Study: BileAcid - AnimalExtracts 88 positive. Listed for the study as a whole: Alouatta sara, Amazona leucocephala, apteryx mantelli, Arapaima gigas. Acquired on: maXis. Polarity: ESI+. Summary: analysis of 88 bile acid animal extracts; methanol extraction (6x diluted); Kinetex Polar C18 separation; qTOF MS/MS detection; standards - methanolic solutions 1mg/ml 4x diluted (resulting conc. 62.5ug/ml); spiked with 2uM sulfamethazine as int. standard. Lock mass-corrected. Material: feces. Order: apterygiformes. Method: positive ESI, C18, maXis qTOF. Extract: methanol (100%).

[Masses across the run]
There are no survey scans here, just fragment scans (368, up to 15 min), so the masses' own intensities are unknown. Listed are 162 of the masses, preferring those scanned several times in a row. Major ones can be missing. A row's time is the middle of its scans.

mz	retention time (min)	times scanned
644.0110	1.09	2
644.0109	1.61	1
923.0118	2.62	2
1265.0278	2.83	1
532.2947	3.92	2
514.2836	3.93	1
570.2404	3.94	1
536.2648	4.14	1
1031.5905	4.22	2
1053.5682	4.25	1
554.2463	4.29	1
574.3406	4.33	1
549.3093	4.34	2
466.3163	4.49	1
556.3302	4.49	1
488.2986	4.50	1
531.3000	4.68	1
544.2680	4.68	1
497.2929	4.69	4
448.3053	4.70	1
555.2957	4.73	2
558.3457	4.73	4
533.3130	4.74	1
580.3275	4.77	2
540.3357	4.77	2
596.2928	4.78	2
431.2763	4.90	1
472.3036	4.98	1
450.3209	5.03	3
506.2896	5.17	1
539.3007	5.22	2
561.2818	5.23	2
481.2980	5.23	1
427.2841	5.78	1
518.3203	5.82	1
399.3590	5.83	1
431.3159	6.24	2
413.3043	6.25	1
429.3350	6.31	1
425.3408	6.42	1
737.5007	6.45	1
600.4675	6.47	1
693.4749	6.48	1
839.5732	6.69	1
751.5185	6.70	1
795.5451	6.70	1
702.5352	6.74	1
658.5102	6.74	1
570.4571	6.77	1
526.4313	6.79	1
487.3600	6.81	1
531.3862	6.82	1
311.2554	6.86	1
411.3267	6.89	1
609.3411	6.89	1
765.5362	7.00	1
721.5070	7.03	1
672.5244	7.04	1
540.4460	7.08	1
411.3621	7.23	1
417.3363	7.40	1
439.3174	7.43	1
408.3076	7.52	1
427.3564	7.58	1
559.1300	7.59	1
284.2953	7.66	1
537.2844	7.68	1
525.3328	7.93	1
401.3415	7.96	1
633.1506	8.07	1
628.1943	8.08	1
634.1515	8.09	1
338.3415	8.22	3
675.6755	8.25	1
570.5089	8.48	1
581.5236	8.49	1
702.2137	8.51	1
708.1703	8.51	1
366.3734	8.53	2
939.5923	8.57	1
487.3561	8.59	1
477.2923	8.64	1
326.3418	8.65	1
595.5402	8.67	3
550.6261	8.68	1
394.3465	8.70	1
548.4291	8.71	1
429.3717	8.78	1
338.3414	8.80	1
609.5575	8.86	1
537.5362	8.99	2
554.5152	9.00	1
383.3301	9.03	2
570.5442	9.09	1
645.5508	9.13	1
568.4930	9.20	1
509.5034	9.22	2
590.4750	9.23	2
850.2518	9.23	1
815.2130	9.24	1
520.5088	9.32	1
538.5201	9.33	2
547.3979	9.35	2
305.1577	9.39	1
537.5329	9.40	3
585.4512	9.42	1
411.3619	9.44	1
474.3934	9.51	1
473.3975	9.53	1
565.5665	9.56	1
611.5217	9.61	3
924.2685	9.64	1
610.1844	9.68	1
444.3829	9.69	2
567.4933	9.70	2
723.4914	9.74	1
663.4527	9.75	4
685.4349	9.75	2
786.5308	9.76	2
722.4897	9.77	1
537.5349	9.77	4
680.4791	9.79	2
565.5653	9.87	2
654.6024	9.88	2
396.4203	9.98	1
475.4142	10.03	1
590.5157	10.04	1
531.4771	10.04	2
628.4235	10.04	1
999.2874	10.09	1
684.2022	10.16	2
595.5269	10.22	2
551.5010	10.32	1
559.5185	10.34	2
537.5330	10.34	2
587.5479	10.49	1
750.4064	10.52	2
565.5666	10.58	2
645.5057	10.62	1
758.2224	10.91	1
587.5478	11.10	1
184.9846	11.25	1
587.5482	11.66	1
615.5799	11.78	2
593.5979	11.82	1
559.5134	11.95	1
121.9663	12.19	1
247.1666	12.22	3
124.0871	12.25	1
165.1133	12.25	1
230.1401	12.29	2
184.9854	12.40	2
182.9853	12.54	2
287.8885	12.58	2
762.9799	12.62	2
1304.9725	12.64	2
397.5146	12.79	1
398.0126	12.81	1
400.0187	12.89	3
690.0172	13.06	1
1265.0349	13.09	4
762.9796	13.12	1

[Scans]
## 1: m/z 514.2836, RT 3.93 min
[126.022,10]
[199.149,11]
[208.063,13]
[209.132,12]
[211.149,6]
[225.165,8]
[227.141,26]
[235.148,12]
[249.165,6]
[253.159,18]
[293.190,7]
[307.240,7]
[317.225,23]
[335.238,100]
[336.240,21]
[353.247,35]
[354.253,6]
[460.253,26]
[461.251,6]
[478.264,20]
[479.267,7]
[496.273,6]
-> Tentatively 7-oxo-taurodeoxycholate, CC(CCC(=O)NCCS(=O)(=O)O)C1CCC2C3C(=O)CC4CC(O)CCC4(C)C3CC(O)C12C (C26H43NO7S, [M+H]+).
Annotated peaks: 126.022 C2H8NO3S+ | 199.149 C15H19+ | 209.132 C16H17+ | 225.165 C17H21+ | 235.148 C18H19+ | 249.165 C19H21+ | 253.159 C18H21O+ | 317.225 C24H29+ | 335.238 C24H31O+ | 353.247 C24H33O2+ | 460.253 C26H38NO4S+ | 478.264 C26H40NO5S+ | 496.273 C26H42NO6S+
Ranked candidates for C26H43NO7S [M+H]+: 7-oxo-taurodeoxycholate, CC(CCC(=O)NCCS(=O)(=O)O)C1CCC2C3C(=O)CC4CC(O)CCC4(C)C3CC(O)C12C: 0.70 | other: 0.30

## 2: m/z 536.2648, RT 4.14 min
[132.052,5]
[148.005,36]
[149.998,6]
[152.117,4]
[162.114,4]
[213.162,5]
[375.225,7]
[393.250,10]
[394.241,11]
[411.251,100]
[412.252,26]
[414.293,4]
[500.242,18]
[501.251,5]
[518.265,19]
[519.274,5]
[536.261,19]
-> [M+Na]+ of C26H43NO7S; probably CC(CCC(=O)NCCS(=O)(=O)O)C1CCC2C3C(O)CC4CC(=O)CCC4(C)C3CC(O)C12C or a near isomer. Class: Steroids and steroid derivatives.
Annotated peaks: 148.005 C2H7NNaO3S+ | 149.998 C5H5NNaOS+ | 394.241 C22H36NO3S+ | 411.251 C24H36NaO4+ | 536.261 C26H43NNaO7S+ (precursor)

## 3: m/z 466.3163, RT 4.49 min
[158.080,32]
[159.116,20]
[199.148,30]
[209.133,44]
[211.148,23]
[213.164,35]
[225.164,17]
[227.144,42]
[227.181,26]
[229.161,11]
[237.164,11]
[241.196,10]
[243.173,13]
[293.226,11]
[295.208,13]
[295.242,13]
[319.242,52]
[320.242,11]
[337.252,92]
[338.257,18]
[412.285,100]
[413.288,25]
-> C26H43NO6, seen as [M+H]+. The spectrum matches glycocholic acid, O=C(O)CNC(=O)CCC(C)C1CCC2C3C(O)CC4CC(O)CCC4(C)C3CC(O)C12C (MSI level 2). No standard was run, so an isomer is possible.
Annotated peaks: 159.116 C12H15+ | 199.148 C15H19+ | 209.133 C16H17+ | 211.148 C16H19+ | 213.164 C16H21+ | 225.164 C17H21+ | 227.144 C16H19O+ | 237.164 C18H21+ | 241.196 C18H25+ | 319.242 C24H31+ | 320.242 C16H34NO5+ | 337.252 C24H33O+ | 412.285 C26H38NO3+

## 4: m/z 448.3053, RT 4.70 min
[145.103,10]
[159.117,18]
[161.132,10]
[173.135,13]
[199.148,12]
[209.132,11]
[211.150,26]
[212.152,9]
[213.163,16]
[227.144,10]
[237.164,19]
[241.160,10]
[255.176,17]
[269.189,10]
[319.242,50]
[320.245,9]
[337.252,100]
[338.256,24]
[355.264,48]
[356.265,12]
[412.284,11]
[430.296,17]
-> Tentatively 7-oxo-glycolithocholate, CC(CCC(=O)NCC(=O)O)C1CCC2C3C(=O)CC4CC(O)CCC4(C)C3CCC12C (C26H41NO5, [M+H]+). Class: Steroids and steroid derivatives.
Annotated peaks: 159.117 C12H15+ | 161.132 C12H17+ | 199.148 C15H19+ | 209.132 C16H17+ | 213.163 C16H21+ | 237.164 C18H21+ | 241.160 C17H21O+ | 269.189 C19H25O+ | 319.242 C24H31+ | 337.252 C24H33O+ | 355.264 C24H35O2+ | 412.284 C26H38NO3+ | 430.296 C26H40NO4+
Ranked candidates for C26H41NO5 [M+H]+: 7-oxo-glycolithocholate, CC(CCC(=O)NCC(=O)O)C1CCC2C3C(=O)CC4CC(O)CCC4(C)C3CCC12C: 0.69 | other: 0.31

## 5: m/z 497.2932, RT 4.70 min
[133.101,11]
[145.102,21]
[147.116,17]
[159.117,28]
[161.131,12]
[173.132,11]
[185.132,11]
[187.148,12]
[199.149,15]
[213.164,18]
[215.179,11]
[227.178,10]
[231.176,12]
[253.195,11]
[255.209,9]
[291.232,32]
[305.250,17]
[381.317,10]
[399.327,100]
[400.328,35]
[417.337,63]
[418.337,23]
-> CARP toxin, C27H48O8S, [M+H-2H2O]+, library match (level 2). SMILES CC(CCCC(CO)COS(=O)(=O)O)C1CCC2C3C(O)CC4CC(O)CCC4(C)C3CC(O)C12C. Class: Lipids and lipid-like molecules > Steroids and steroid derivatives.
Annotated peaks: 133.101 C10H13+ | 145.102 C11H13+ | 147.116 C11H15+ | 159.117 C12H15+ | 173.132 C13H17+ | 187.148 C14H19+ | 199.149 C15H19+ | 213.164 C16H21+ | 215.179 C16H23+ | 253.195 C19H25+ | 291.232 C19H31O2+ | 305.250 C17H37O2S+ | 381.317 C24H45OS+ | 399.327 C27H43O2+ | 417.337 C27H45O3+

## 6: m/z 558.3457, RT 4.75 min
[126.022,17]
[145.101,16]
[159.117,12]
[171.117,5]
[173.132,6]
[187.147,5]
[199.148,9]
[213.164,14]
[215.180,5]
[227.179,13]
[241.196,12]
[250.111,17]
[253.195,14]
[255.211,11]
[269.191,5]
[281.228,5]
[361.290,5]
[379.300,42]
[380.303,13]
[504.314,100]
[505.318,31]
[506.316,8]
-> [M+H]+ of C29H51NO7S; a weak lead is CC(CCCC(C)C1CCC2C3C(O)CC4CC(O)CCC4(C)C3CC(O)C12C)C(=O)NCCS(=O)(=O)O or something close to it. Class: Steroids and steroid derivatives.
Annotated peaks: 126.022 C2H8NO3S+ | 145.101 C11H13+ | 159.117 C12H15+ | 171.117 C13H15+ | 173.132 C13H17+ | 199.148 C15H19+ | 213.164 C16H21+ | 215.180 C16H23+ | 227.179 C17H23+ | 241.196 C18H25+ | 250.111 C10H20NO4S+ | 253.195 C19H25+ | 255.211 C19H27+ | 269.191 C19H25O+ | 281.228 C21H29+ | 361.290 C27H37+ | 379.300 C27H39O+ | 504.314 C29H46NO4S+
Ranked candidates for C29H51NO7S [M+H]+: CC(CCCC(C)C1CCC2C3C(O)CC4CC(O)CCC4(C)C3CC(O)C12C)C(=O)NCCS(=O)(=O)O: 0.43 | other: 0.57

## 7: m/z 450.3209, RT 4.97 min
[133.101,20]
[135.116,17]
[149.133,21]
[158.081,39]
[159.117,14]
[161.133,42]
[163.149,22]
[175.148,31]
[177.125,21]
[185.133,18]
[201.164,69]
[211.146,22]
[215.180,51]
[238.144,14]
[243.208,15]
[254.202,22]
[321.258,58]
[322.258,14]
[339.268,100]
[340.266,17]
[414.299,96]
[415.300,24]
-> [M+H]+ of C26H43NO5, probably Glycoursodeoxycholic acid, CC(CCC(=O)NCC(=O)O)C1CCC2C3C(O)CC4CC(O)CCC4(C)C3CCC12C. Class: Steroids and steroid derivatives.
Annotated peaks: 133.101 C10H13+ | 135.116 C10H15+ | 149.133 C11H17+ | 158.081 C7H12NO3+ from *C(C)CCC(=O)NCC(=O)O | 159.117 C12H15+ | 161.133 C12H17+ | 175.148 C13H19+ | 185.133 C14H17+ | 201.164 C15H21+ | 215.180 C16H23+ | 238.144 C13H20NO3+ | 254.202 C19H26+• | 321.258 C24H33+ | 322.258 C16H36NO5+ | 339.268 C24H35O+ | 414.299 C26H40NO3+
Ranked candidates for C26H43NO5 [M+H]+: Glycoursodeoxycholic acid, CC(CCC(=O)NCC(=O)O)C1CCC2C3C(O)CC4CC(O)CCC4(C)C3CCC12C: 0.83 | glycodeoxycholic acid, CC(CCC(=O)NCC(=O)O)C1CCC2C3CCC4CC(O)CCC4(C)C3CC(O)C12C: 0.03 | other: 0.14

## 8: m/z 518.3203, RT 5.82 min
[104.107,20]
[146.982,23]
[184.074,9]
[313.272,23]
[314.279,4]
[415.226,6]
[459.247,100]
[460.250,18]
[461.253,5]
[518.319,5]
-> [M+Na]+ of LPC 16:0, C24H50NO7P.
Annotated peaks: 104.107 C5H14NO+ | 146.982 C2H5NaO4P+ | 459.247 C21H41NaO7P+ | 518.319 C24H50NNaO7P+ (precursor)

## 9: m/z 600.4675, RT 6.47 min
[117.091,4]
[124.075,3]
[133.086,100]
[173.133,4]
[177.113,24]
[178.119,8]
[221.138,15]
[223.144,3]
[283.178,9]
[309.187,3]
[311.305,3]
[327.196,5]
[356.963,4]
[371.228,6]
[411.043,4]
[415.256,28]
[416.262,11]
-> [M+NH4]+ of C30H62O10; a weak lead is Polidocanol, CCCCCCCCCCCCOCCOCCOCCOCCOCCOCCOCCOCCOCCO or something close to it. Class: Organooxygen compounds.
Annotated peaks: 117.091 C6H13O2+ | 133.086 C6H13O3+ | 177.113 C8H17O4+ | 221.138 C10H21O5+ | 371.228 C16H35O9+

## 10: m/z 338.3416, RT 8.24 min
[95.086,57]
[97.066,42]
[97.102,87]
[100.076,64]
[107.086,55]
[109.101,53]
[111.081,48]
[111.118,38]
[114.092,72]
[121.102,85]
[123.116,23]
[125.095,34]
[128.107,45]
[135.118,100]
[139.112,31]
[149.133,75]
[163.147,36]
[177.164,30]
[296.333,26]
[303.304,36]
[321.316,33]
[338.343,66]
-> [M+H]+ of FA 22:1 amide, C22H43NO; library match, given at the level the spectrum supports. Belongs to fatty acid amide.
Annotated peaks: 95.086 C7H11+ | 97.102 C7H13+ | 100.076 C5H10NO+ | 107.086 C8H11+ | 109.101 C8H13+ | 111.118 C8H15+ | 114.092 C6H12NO+ | 121.102 C9H13+ | 123.116 C9H15+ | 125.095 C8H13O+ | 128.107 C7H14NO+ | 135.118 C10H15+ | 139.112 C9H15O+ | 149.133 C11H17+ | 163.147 C12H19+ | 177.164 C13H21+ | 303.304 C22H39+ | 321.316 C22H41O+ | 338.343 C22H44NO+ (precursor)

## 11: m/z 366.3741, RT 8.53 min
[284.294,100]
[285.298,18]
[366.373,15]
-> [M+H]+ of C24H47NO; a weak lead is N-cyclohexyloctadecanamide, CCCCCCCCCCCCCCCCCC(=O)NC1CCCCC1 or something close to it.
Annotated peaks: 284.294 C18H38NO+ | 366.373 C24H48NO+ (precursor)

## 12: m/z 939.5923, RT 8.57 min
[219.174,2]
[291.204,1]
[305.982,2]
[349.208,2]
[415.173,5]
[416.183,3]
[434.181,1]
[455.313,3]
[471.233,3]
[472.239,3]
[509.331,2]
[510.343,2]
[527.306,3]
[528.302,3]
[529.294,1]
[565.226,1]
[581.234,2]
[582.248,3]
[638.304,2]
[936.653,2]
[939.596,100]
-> Tentatively CC(C)(C)c1cc(CCC(=O)OCC(CO)(COC(=O)CCc2cc(C(C)(C)C)c(O)c(C(C)(C)C)c2)COC(=O)CCc2cc(C(C)(C)C)c(O)c(C(C)(C)C)c2)cc(C(C)(C)C)c1O (C56H84O10, [M+Na]+). This ion alone may not settle the call.
Annotated peaks: 219.174 C15H23O+ | 415.173 C21H28NaO7+ | 416.183 C23H28O7+• | 455.313 C27H44NaO4+ | 471.233 C34H31O2+ | 509.331 C25H49O10+ | 581.234 C30H38NaO10+ | 582.248 C32H38O10+• | 638.304 C34H47NaO10+• | 939.596 C56H84NaO10+ (precursor)

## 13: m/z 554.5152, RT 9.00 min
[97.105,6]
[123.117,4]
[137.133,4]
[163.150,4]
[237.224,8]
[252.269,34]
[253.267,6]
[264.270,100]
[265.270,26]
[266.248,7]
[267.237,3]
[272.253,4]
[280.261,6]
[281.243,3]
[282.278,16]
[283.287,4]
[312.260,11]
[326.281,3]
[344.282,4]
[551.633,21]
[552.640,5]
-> A weak lead: Cer 34:1;O3, C34H67NO4, [M+H]+.
Annotated peaks: 123.117 C9H15+ | 252.269 C17H34N+ | 264.270 C18H34N+ | 266.248 C17H32NO+ | 282.278 C18H36NO+

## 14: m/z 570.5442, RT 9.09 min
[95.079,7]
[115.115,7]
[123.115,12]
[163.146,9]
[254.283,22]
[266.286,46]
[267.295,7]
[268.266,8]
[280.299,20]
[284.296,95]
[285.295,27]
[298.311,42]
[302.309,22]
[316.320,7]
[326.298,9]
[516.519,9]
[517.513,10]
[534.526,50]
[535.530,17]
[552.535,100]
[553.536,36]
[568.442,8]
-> A weak lead: Cer 35:0;O3, C35H71NO4, [M+H]+.
Annotated peaks: 254.283 C17H36N+ | 280.299 C19H38N+ | 284.296 C18H38NO+ | 298.311 C19H40NO+ | 316.320 C19H42NO2+ | 534.526 C35H68NO2+ | 552.535 C35H70NO3+

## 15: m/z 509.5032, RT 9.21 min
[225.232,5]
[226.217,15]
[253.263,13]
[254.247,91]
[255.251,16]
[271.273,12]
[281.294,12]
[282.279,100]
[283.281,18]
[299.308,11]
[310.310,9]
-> [M+H]+ of C32H64N2O2; a weak lead is N-[2-(tetradecanoylamino)ethyl]hexadecanamide, CCCCCCCCCCCCCCCC(=O)NCCNC(=O)CCCCCCCCCCCCC or something close to it. Class: Fatty Acyls.
Annotated peaks: 225.232 C14H29N2+ | 226.217 C14H28NO+ | 253.263 C16H33N2+ | 254.247 C16H32NO+ | 271.273 C16H35N2O+ | 281.294 C18H37N2+ | 282.279 C18H36NO+ | 310.310 C20H40NO+

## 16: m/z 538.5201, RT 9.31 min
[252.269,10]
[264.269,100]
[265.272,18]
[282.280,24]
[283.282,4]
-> Fragments are those of a ceramide. Mass fits Cer 18:1;O2/16:0, C34H67NO3, as [M+H]+.
Annotated peaks: 252.269 C17H34N+ | 264.269 C18H34N+ | 282.280 C18H36NO+

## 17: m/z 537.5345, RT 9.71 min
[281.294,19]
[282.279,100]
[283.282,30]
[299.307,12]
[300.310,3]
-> [M+H]+ of C34H68N2O2; a weak lead is N-[2-(hexadecanoylamino)ethyl]hexadecanamide, CCCCCCCCCCCCCCCC(=O)NCCNC(=O)CCCCCCCCCCCCCCC or something close to it. Class: Fatty Acyls. A better scan would help confirm this.
Annotated peaks: 282.279 C18H36NO+ | 299.307 C18H39N2O+

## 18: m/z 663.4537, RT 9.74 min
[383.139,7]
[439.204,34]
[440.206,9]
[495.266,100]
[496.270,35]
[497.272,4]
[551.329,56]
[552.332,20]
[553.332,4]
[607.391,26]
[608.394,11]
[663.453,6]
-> Putatively Tris(2,4-di-tert-butylphenyl)phosphate (C42H63O4P, [M+H]+): CC(C)(C)c1ccc(OP(=O)(Oc2ccc(C(C)(C)C)cc2C(C)(C)C)Oc2ccc(C(C)(C)C)cc2C(C)(C)C)c(C(C)(C)C)c1.
Annotated peaks: 439.204 C26H32O4P+ | 495.266 C30H40O4P+ | 551.329 C34H48O4P+ | 607.391 C38H56O4P+ | 663.453 C42H64O4P+ (precursor)

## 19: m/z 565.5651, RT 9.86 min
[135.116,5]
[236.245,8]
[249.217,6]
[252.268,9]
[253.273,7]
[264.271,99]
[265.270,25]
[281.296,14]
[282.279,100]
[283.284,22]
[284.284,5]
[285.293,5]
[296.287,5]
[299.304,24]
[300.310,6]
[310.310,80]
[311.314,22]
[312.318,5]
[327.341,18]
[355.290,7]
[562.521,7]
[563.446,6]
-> [M+H]+ of C36H72N2O2; a weak lead is N-[2-(hexadecanoylamino)ethyl]octadecanamide, CCCCCCCCCCCCCCCCCC(=O)NCCNC(=O)CCCCCCCCCCCCCCC or something close to it.

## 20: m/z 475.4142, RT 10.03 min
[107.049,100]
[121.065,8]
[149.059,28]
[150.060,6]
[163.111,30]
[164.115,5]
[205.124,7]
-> [M+H]+ of C31H54O3; a weak lead is octadecyl 3-(3-tert-butyl-4-hydroxyphenyl)propanoate, CCCCCCCCCCCCCCCCCCOC(=O)CCc1ccc(O)c(C(C)(C)C)c1 or something close to it. Class: Fatty Acyls.
Annotated peaks: 107.049 C7H7O+ | 121.065 C8H9O+ | 149.059 C9H9O2+ | 163.111 C11H15O+

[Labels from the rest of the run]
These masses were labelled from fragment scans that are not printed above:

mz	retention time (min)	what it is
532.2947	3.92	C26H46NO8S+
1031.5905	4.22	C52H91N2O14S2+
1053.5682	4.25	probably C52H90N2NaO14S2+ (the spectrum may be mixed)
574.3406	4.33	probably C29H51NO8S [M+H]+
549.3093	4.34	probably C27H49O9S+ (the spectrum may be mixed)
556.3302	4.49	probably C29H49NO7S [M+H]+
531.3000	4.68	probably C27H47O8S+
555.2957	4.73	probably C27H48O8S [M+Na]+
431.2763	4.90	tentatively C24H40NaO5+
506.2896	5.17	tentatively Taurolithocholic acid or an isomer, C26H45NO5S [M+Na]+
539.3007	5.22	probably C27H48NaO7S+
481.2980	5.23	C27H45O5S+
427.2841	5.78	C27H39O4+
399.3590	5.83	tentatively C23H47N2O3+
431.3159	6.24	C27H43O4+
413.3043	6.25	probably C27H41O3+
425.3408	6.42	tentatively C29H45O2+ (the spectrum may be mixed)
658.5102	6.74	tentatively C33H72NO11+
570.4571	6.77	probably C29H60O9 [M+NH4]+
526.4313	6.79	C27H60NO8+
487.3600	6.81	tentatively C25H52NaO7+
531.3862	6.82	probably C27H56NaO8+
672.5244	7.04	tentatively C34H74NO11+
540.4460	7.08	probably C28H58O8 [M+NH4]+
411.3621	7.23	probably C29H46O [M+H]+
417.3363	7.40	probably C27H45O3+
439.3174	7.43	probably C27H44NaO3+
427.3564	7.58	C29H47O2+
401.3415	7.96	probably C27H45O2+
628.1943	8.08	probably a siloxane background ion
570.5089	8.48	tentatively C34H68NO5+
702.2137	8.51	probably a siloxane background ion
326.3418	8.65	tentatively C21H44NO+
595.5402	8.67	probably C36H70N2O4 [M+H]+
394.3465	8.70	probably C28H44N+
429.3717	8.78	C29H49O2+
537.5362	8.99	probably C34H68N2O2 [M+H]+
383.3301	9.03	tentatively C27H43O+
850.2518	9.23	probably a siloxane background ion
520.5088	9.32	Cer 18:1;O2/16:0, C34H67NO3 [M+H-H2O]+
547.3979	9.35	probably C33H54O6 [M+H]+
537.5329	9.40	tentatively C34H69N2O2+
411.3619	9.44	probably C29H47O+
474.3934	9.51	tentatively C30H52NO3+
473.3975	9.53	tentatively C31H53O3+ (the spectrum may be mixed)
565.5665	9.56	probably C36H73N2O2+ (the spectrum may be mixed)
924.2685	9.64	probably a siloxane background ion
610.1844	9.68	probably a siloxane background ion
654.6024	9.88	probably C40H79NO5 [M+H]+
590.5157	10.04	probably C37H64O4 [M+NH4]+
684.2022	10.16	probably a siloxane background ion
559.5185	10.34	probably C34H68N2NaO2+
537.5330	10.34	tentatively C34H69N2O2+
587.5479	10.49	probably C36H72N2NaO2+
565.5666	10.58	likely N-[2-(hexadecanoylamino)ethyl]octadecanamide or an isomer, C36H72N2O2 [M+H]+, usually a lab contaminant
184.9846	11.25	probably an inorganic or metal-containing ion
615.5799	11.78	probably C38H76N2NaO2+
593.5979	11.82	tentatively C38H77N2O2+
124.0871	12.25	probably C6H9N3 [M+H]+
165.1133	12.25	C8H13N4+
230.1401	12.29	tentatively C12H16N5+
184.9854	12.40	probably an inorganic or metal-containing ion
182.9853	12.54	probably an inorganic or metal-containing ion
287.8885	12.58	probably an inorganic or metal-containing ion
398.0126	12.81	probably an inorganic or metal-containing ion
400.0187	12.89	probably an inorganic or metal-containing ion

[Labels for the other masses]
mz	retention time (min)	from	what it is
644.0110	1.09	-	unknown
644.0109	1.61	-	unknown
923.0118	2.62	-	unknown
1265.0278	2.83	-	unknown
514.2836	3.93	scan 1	tentatively 7-oxo-taurodeoxycholate, C26H43NO7S [M+H]+
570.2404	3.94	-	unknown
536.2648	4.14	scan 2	likely CC(CCC(=O)NCCS(=O)(=O)O)C1CCC2C3C(O)CC4CC(=O)CCC4(C)C3CC(O)C12C or an isomer, C26H43NO7S [M+Na]+
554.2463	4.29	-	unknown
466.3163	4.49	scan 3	putatively glycocholic acid, C26H43NO6 [M+H]+
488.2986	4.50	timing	probably [M+Na]+ of the molecule that gives 466.3163 (putatively glycocholic acid)
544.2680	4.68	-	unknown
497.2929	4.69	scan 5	putatively CARP toxin, C27H48O8S [M+H-2H2O]+
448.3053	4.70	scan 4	tentatively 7-oxo-glycolithocholate, C26H41NO5 [M+H]+
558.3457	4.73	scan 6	tentatively CC(CCCC(C)C1CCC2C3C(O)CC4CC(O)CCC4(C)C3CC(O)C12C)C(=O)NCCS(=O)(=O)O or an isomer, C29H51NO7S [M+H]+
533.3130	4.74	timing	probably [M+H]+ of the molecule that gives 555.2957 (C27H48O8S)
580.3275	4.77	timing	probably [M+Na]+ of the molecule that gives 558.3457 (C29H51NO7S)
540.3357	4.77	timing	probably [M+H-H2O]+ of the molecule that gives 558.3457 (C29H51NO7S)
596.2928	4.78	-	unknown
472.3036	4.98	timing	probably [M+Na]+ of the molecule that gives 450.3209 (likely Glycoursodeoxycholic acid)
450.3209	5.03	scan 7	likely Glycoursodeoxycholic acid, C26H43NO5 [M+H]+
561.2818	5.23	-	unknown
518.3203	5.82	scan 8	LPC 16:0, C24H50NO7P [M+Na]+
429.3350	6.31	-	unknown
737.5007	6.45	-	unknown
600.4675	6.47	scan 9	tentatively Polidocanol or an isomer, C30H62O10 [M+NH4]+, usually a lab contaminant
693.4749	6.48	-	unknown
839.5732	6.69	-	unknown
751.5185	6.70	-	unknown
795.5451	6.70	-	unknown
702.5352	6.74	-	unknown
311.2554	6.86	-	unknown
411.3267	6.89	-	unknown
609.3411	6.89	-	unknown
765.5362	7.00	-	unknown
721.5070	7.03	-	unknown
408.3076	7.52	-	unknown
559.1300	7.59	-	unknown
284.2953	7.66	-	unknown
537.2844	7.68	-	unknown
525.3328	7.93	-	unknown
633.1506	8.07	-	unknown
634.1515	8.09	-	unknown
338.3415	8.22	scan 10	putatively FA 22:1 amide, C22H43NO [M+H]+, usually a lab contaminant
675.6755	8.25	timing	probably [2M+H]+ of the molecule that gives 338.3415 (putatively FA 22:1 amide), usually a lab contaminant
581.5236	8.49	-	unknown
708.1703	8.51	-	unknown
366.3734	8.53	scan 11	tentatively N-cyclohexyloctadecanamide or an isomer, C24H47NO [M+H]+, usually a lab contaminant
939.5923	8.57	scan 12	tentatively CC(C)(C)c1cc(CCC(=O)OCC(CO)(COC(=O)CCc2cc(C(C)(C)C)c(O)c(C(C)(C)C)c2)COC(=O)CCc2cc(C(C)(C)C)c(O)c(C(C)(C)C)c2)cc(C(C)(C)C)c1O, C56H84O10 [M+Na]+, usually a lab contaminant
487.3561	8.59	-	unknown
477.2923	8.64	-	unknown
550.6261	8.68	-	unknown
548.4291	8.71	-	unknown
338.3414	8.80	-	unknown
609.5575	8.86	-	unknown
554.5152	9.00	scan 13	tentatively Cer 34:1;O3, C34H67NO4 [M+H]+
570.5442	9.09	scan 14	tentatively Cer 35:0;O3, C35H71NO4 [M+H]+
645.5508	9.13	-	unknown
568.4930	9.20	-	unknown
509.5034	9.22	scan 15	tentatively N-[2-(tetradecanoylamino)ethyl]hexadecanamide or an isomer, C32H64N2O2 [M+H]+, usually a lab contaminant
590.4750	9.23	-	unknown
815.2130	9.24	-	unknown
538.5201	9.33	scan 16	Cer 18:1;O2/16:0, C34H67NO3 [M+H]+
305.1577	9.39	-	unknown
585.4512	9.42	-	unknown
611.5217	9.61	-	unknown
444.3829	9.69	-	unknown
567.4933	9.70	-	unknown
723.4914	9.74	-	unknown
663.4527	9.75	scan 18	putatively Tris(2,4-di-tert-butylphenyl)phosphate, C42H63O4P [M+H]+, usually a lab contaminant
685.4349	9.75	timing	probably [M+Na]+ of the molecule that gives 663.4527 (putatively Tris(2,4-di-tert-butylphenyl)phosphate), usually a lab contaminant
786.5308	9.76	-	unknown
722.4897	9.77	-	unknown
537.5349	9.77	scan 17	tentatively N-[2-(hexadecanoylamino)ethyl]hexadecanamide or an isomer, C34H68N2O2 [M+H]+, usually a lab contaminant
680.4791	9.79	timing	probably [M+NH4]+ of the molecule that gives 663.4527 (putatively Tris(2,4-di-tert-butylphenyl)phosphate), usually a lab contaminant
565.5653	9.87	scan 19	tentatively N-[2-(hexadecanoylamino)ethyl]octadecanamide or an isomer, C36H72N2O2 [M+H]+, usually a lab contaminant
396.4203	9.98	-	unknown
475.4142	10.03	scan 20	tentatively octadecyl 3-(3-tert-butyl-4-hydroxyphenyl)propanoate or an isomer, C31H54O3 [M+H]+, usually a lab contaminant
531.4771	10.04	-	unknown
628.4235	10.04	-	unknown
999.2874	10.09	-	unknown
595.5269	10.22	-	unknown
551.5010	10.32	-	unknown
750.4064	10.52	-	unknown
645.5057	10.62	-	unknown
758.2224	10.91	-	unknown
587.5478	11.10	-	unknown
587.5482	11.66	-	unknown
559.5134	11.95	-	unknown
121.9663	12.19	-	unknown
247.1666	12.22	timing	probably [2M+H]+ of the molecule that gives 124.0871 (C6H9N3)
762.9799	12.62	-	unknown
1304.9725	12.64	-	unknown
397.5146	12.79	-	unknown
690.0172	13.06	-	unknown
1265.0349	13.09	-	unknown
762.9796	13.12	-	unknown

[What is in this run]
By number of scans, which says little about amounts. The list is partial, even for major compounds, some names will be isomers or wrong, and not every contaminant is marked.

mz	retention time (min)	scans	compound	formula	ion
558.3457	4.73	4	tentatively CC(CCCC(C)C1CCC2C3C(O)CC4CC(O)CCC4(C)C3CC(O)C12C)C(=O)NCCS(=O)(=O)O or an isomer	C29H51NO7S	[M+H]+
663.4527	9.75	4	putatively Tris(2,4-di-tert-butylphenyl)phosphate, usually a lab contaminant	C42H63O4P	[M+H]+
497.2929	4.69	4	putatively CARP toxin	C27H48O8S	[M+H-2H2O]+
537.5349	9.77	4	tentatively N-[2-(hexadecanoylamino)ethyl]hexadecanamide or an isomer, usually a lab contaminant	C34H68N2O2	[M+H]+
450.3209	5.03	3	likely Glycoursodeoxycholic acid	C26H43NO5	[M+H]+
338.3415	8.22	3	putatively FA 22:1 amide, usually a lab contaminant	C22H43NO	[M+H]+
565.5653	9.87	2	tentatively N-[2-(hexadecanoylamino)ethyl]octadecanamide or an isomer, usually a lab contaminant	C36H72N2O2	[M+H]+
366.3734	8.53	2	tentatively N-cyclohexyloctadecanamide or an isomer, usually a lab contaminant	C24H47NO	[M+H]+
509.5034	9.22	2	tentatively N-[2-(tetradecanoylamino)ethyl]hexadecanamide or an isomer, usually a lab contaminant	C32H64N2O2	[M+H]+
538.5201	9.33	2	Cer 18:1;O2/16:0	C34H67NO3	[M+H]+
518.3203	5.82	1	LPC 16:0	C24H50NO7P	[M+Na]+
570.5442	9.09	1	tentatively Cer 35:0;O3	C35H71NO4	[M+H]+
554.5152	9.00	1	tentatively Cer 34:1;O3	C34H67NO4	[M+H]+
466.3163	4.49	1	putatively glycocholic acid	C26H43NO6	[M+H]+
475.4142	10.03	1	tentatively octadecyl 3-(3-tert-butyl-4-hydroxyphenyl)propanoate or an isomer, usually a lab contaminant	C31H54O3	[M+H]+
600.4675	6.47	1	tentatively Polidocanol or an isomer, usually a lab contaminant	C30H62O10	[M+NH4]+
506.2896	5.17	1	tentatively Taurolithocholic acid or an isomer	C26H45NO5S	[M+Na]+
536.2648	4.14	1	likely CC(CCC(=O)NCCS(=O)(=O)O)C1CCC2C3C(O)CC4CC(=O)CCC4(C)C3CC(O)C12C or an isomer	C26H43NO7S	[M+Na]+
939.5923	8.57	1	tentatively CC(C)(C)c1cc(CCC(=O)OCC(CO)(COC(=O)CCc2cc(C(C)(C)C)c(O)c(C(C)(C)C)c2)COC(=O)CCc2cc(C(C)(C)C)c(O)c(C(C)(C)C)c2)cc(C(C)(C)C)c1O, usually a lab contaminant	C56H84O10	[M+Na]+
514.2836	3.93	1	tentatively 7-oxo-taurodeoxycholate	C26H43NO7S	[M+H]+
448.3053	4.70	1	tentatively 7-oxo-glycolithocholate	C26H41NO5	[M+H]+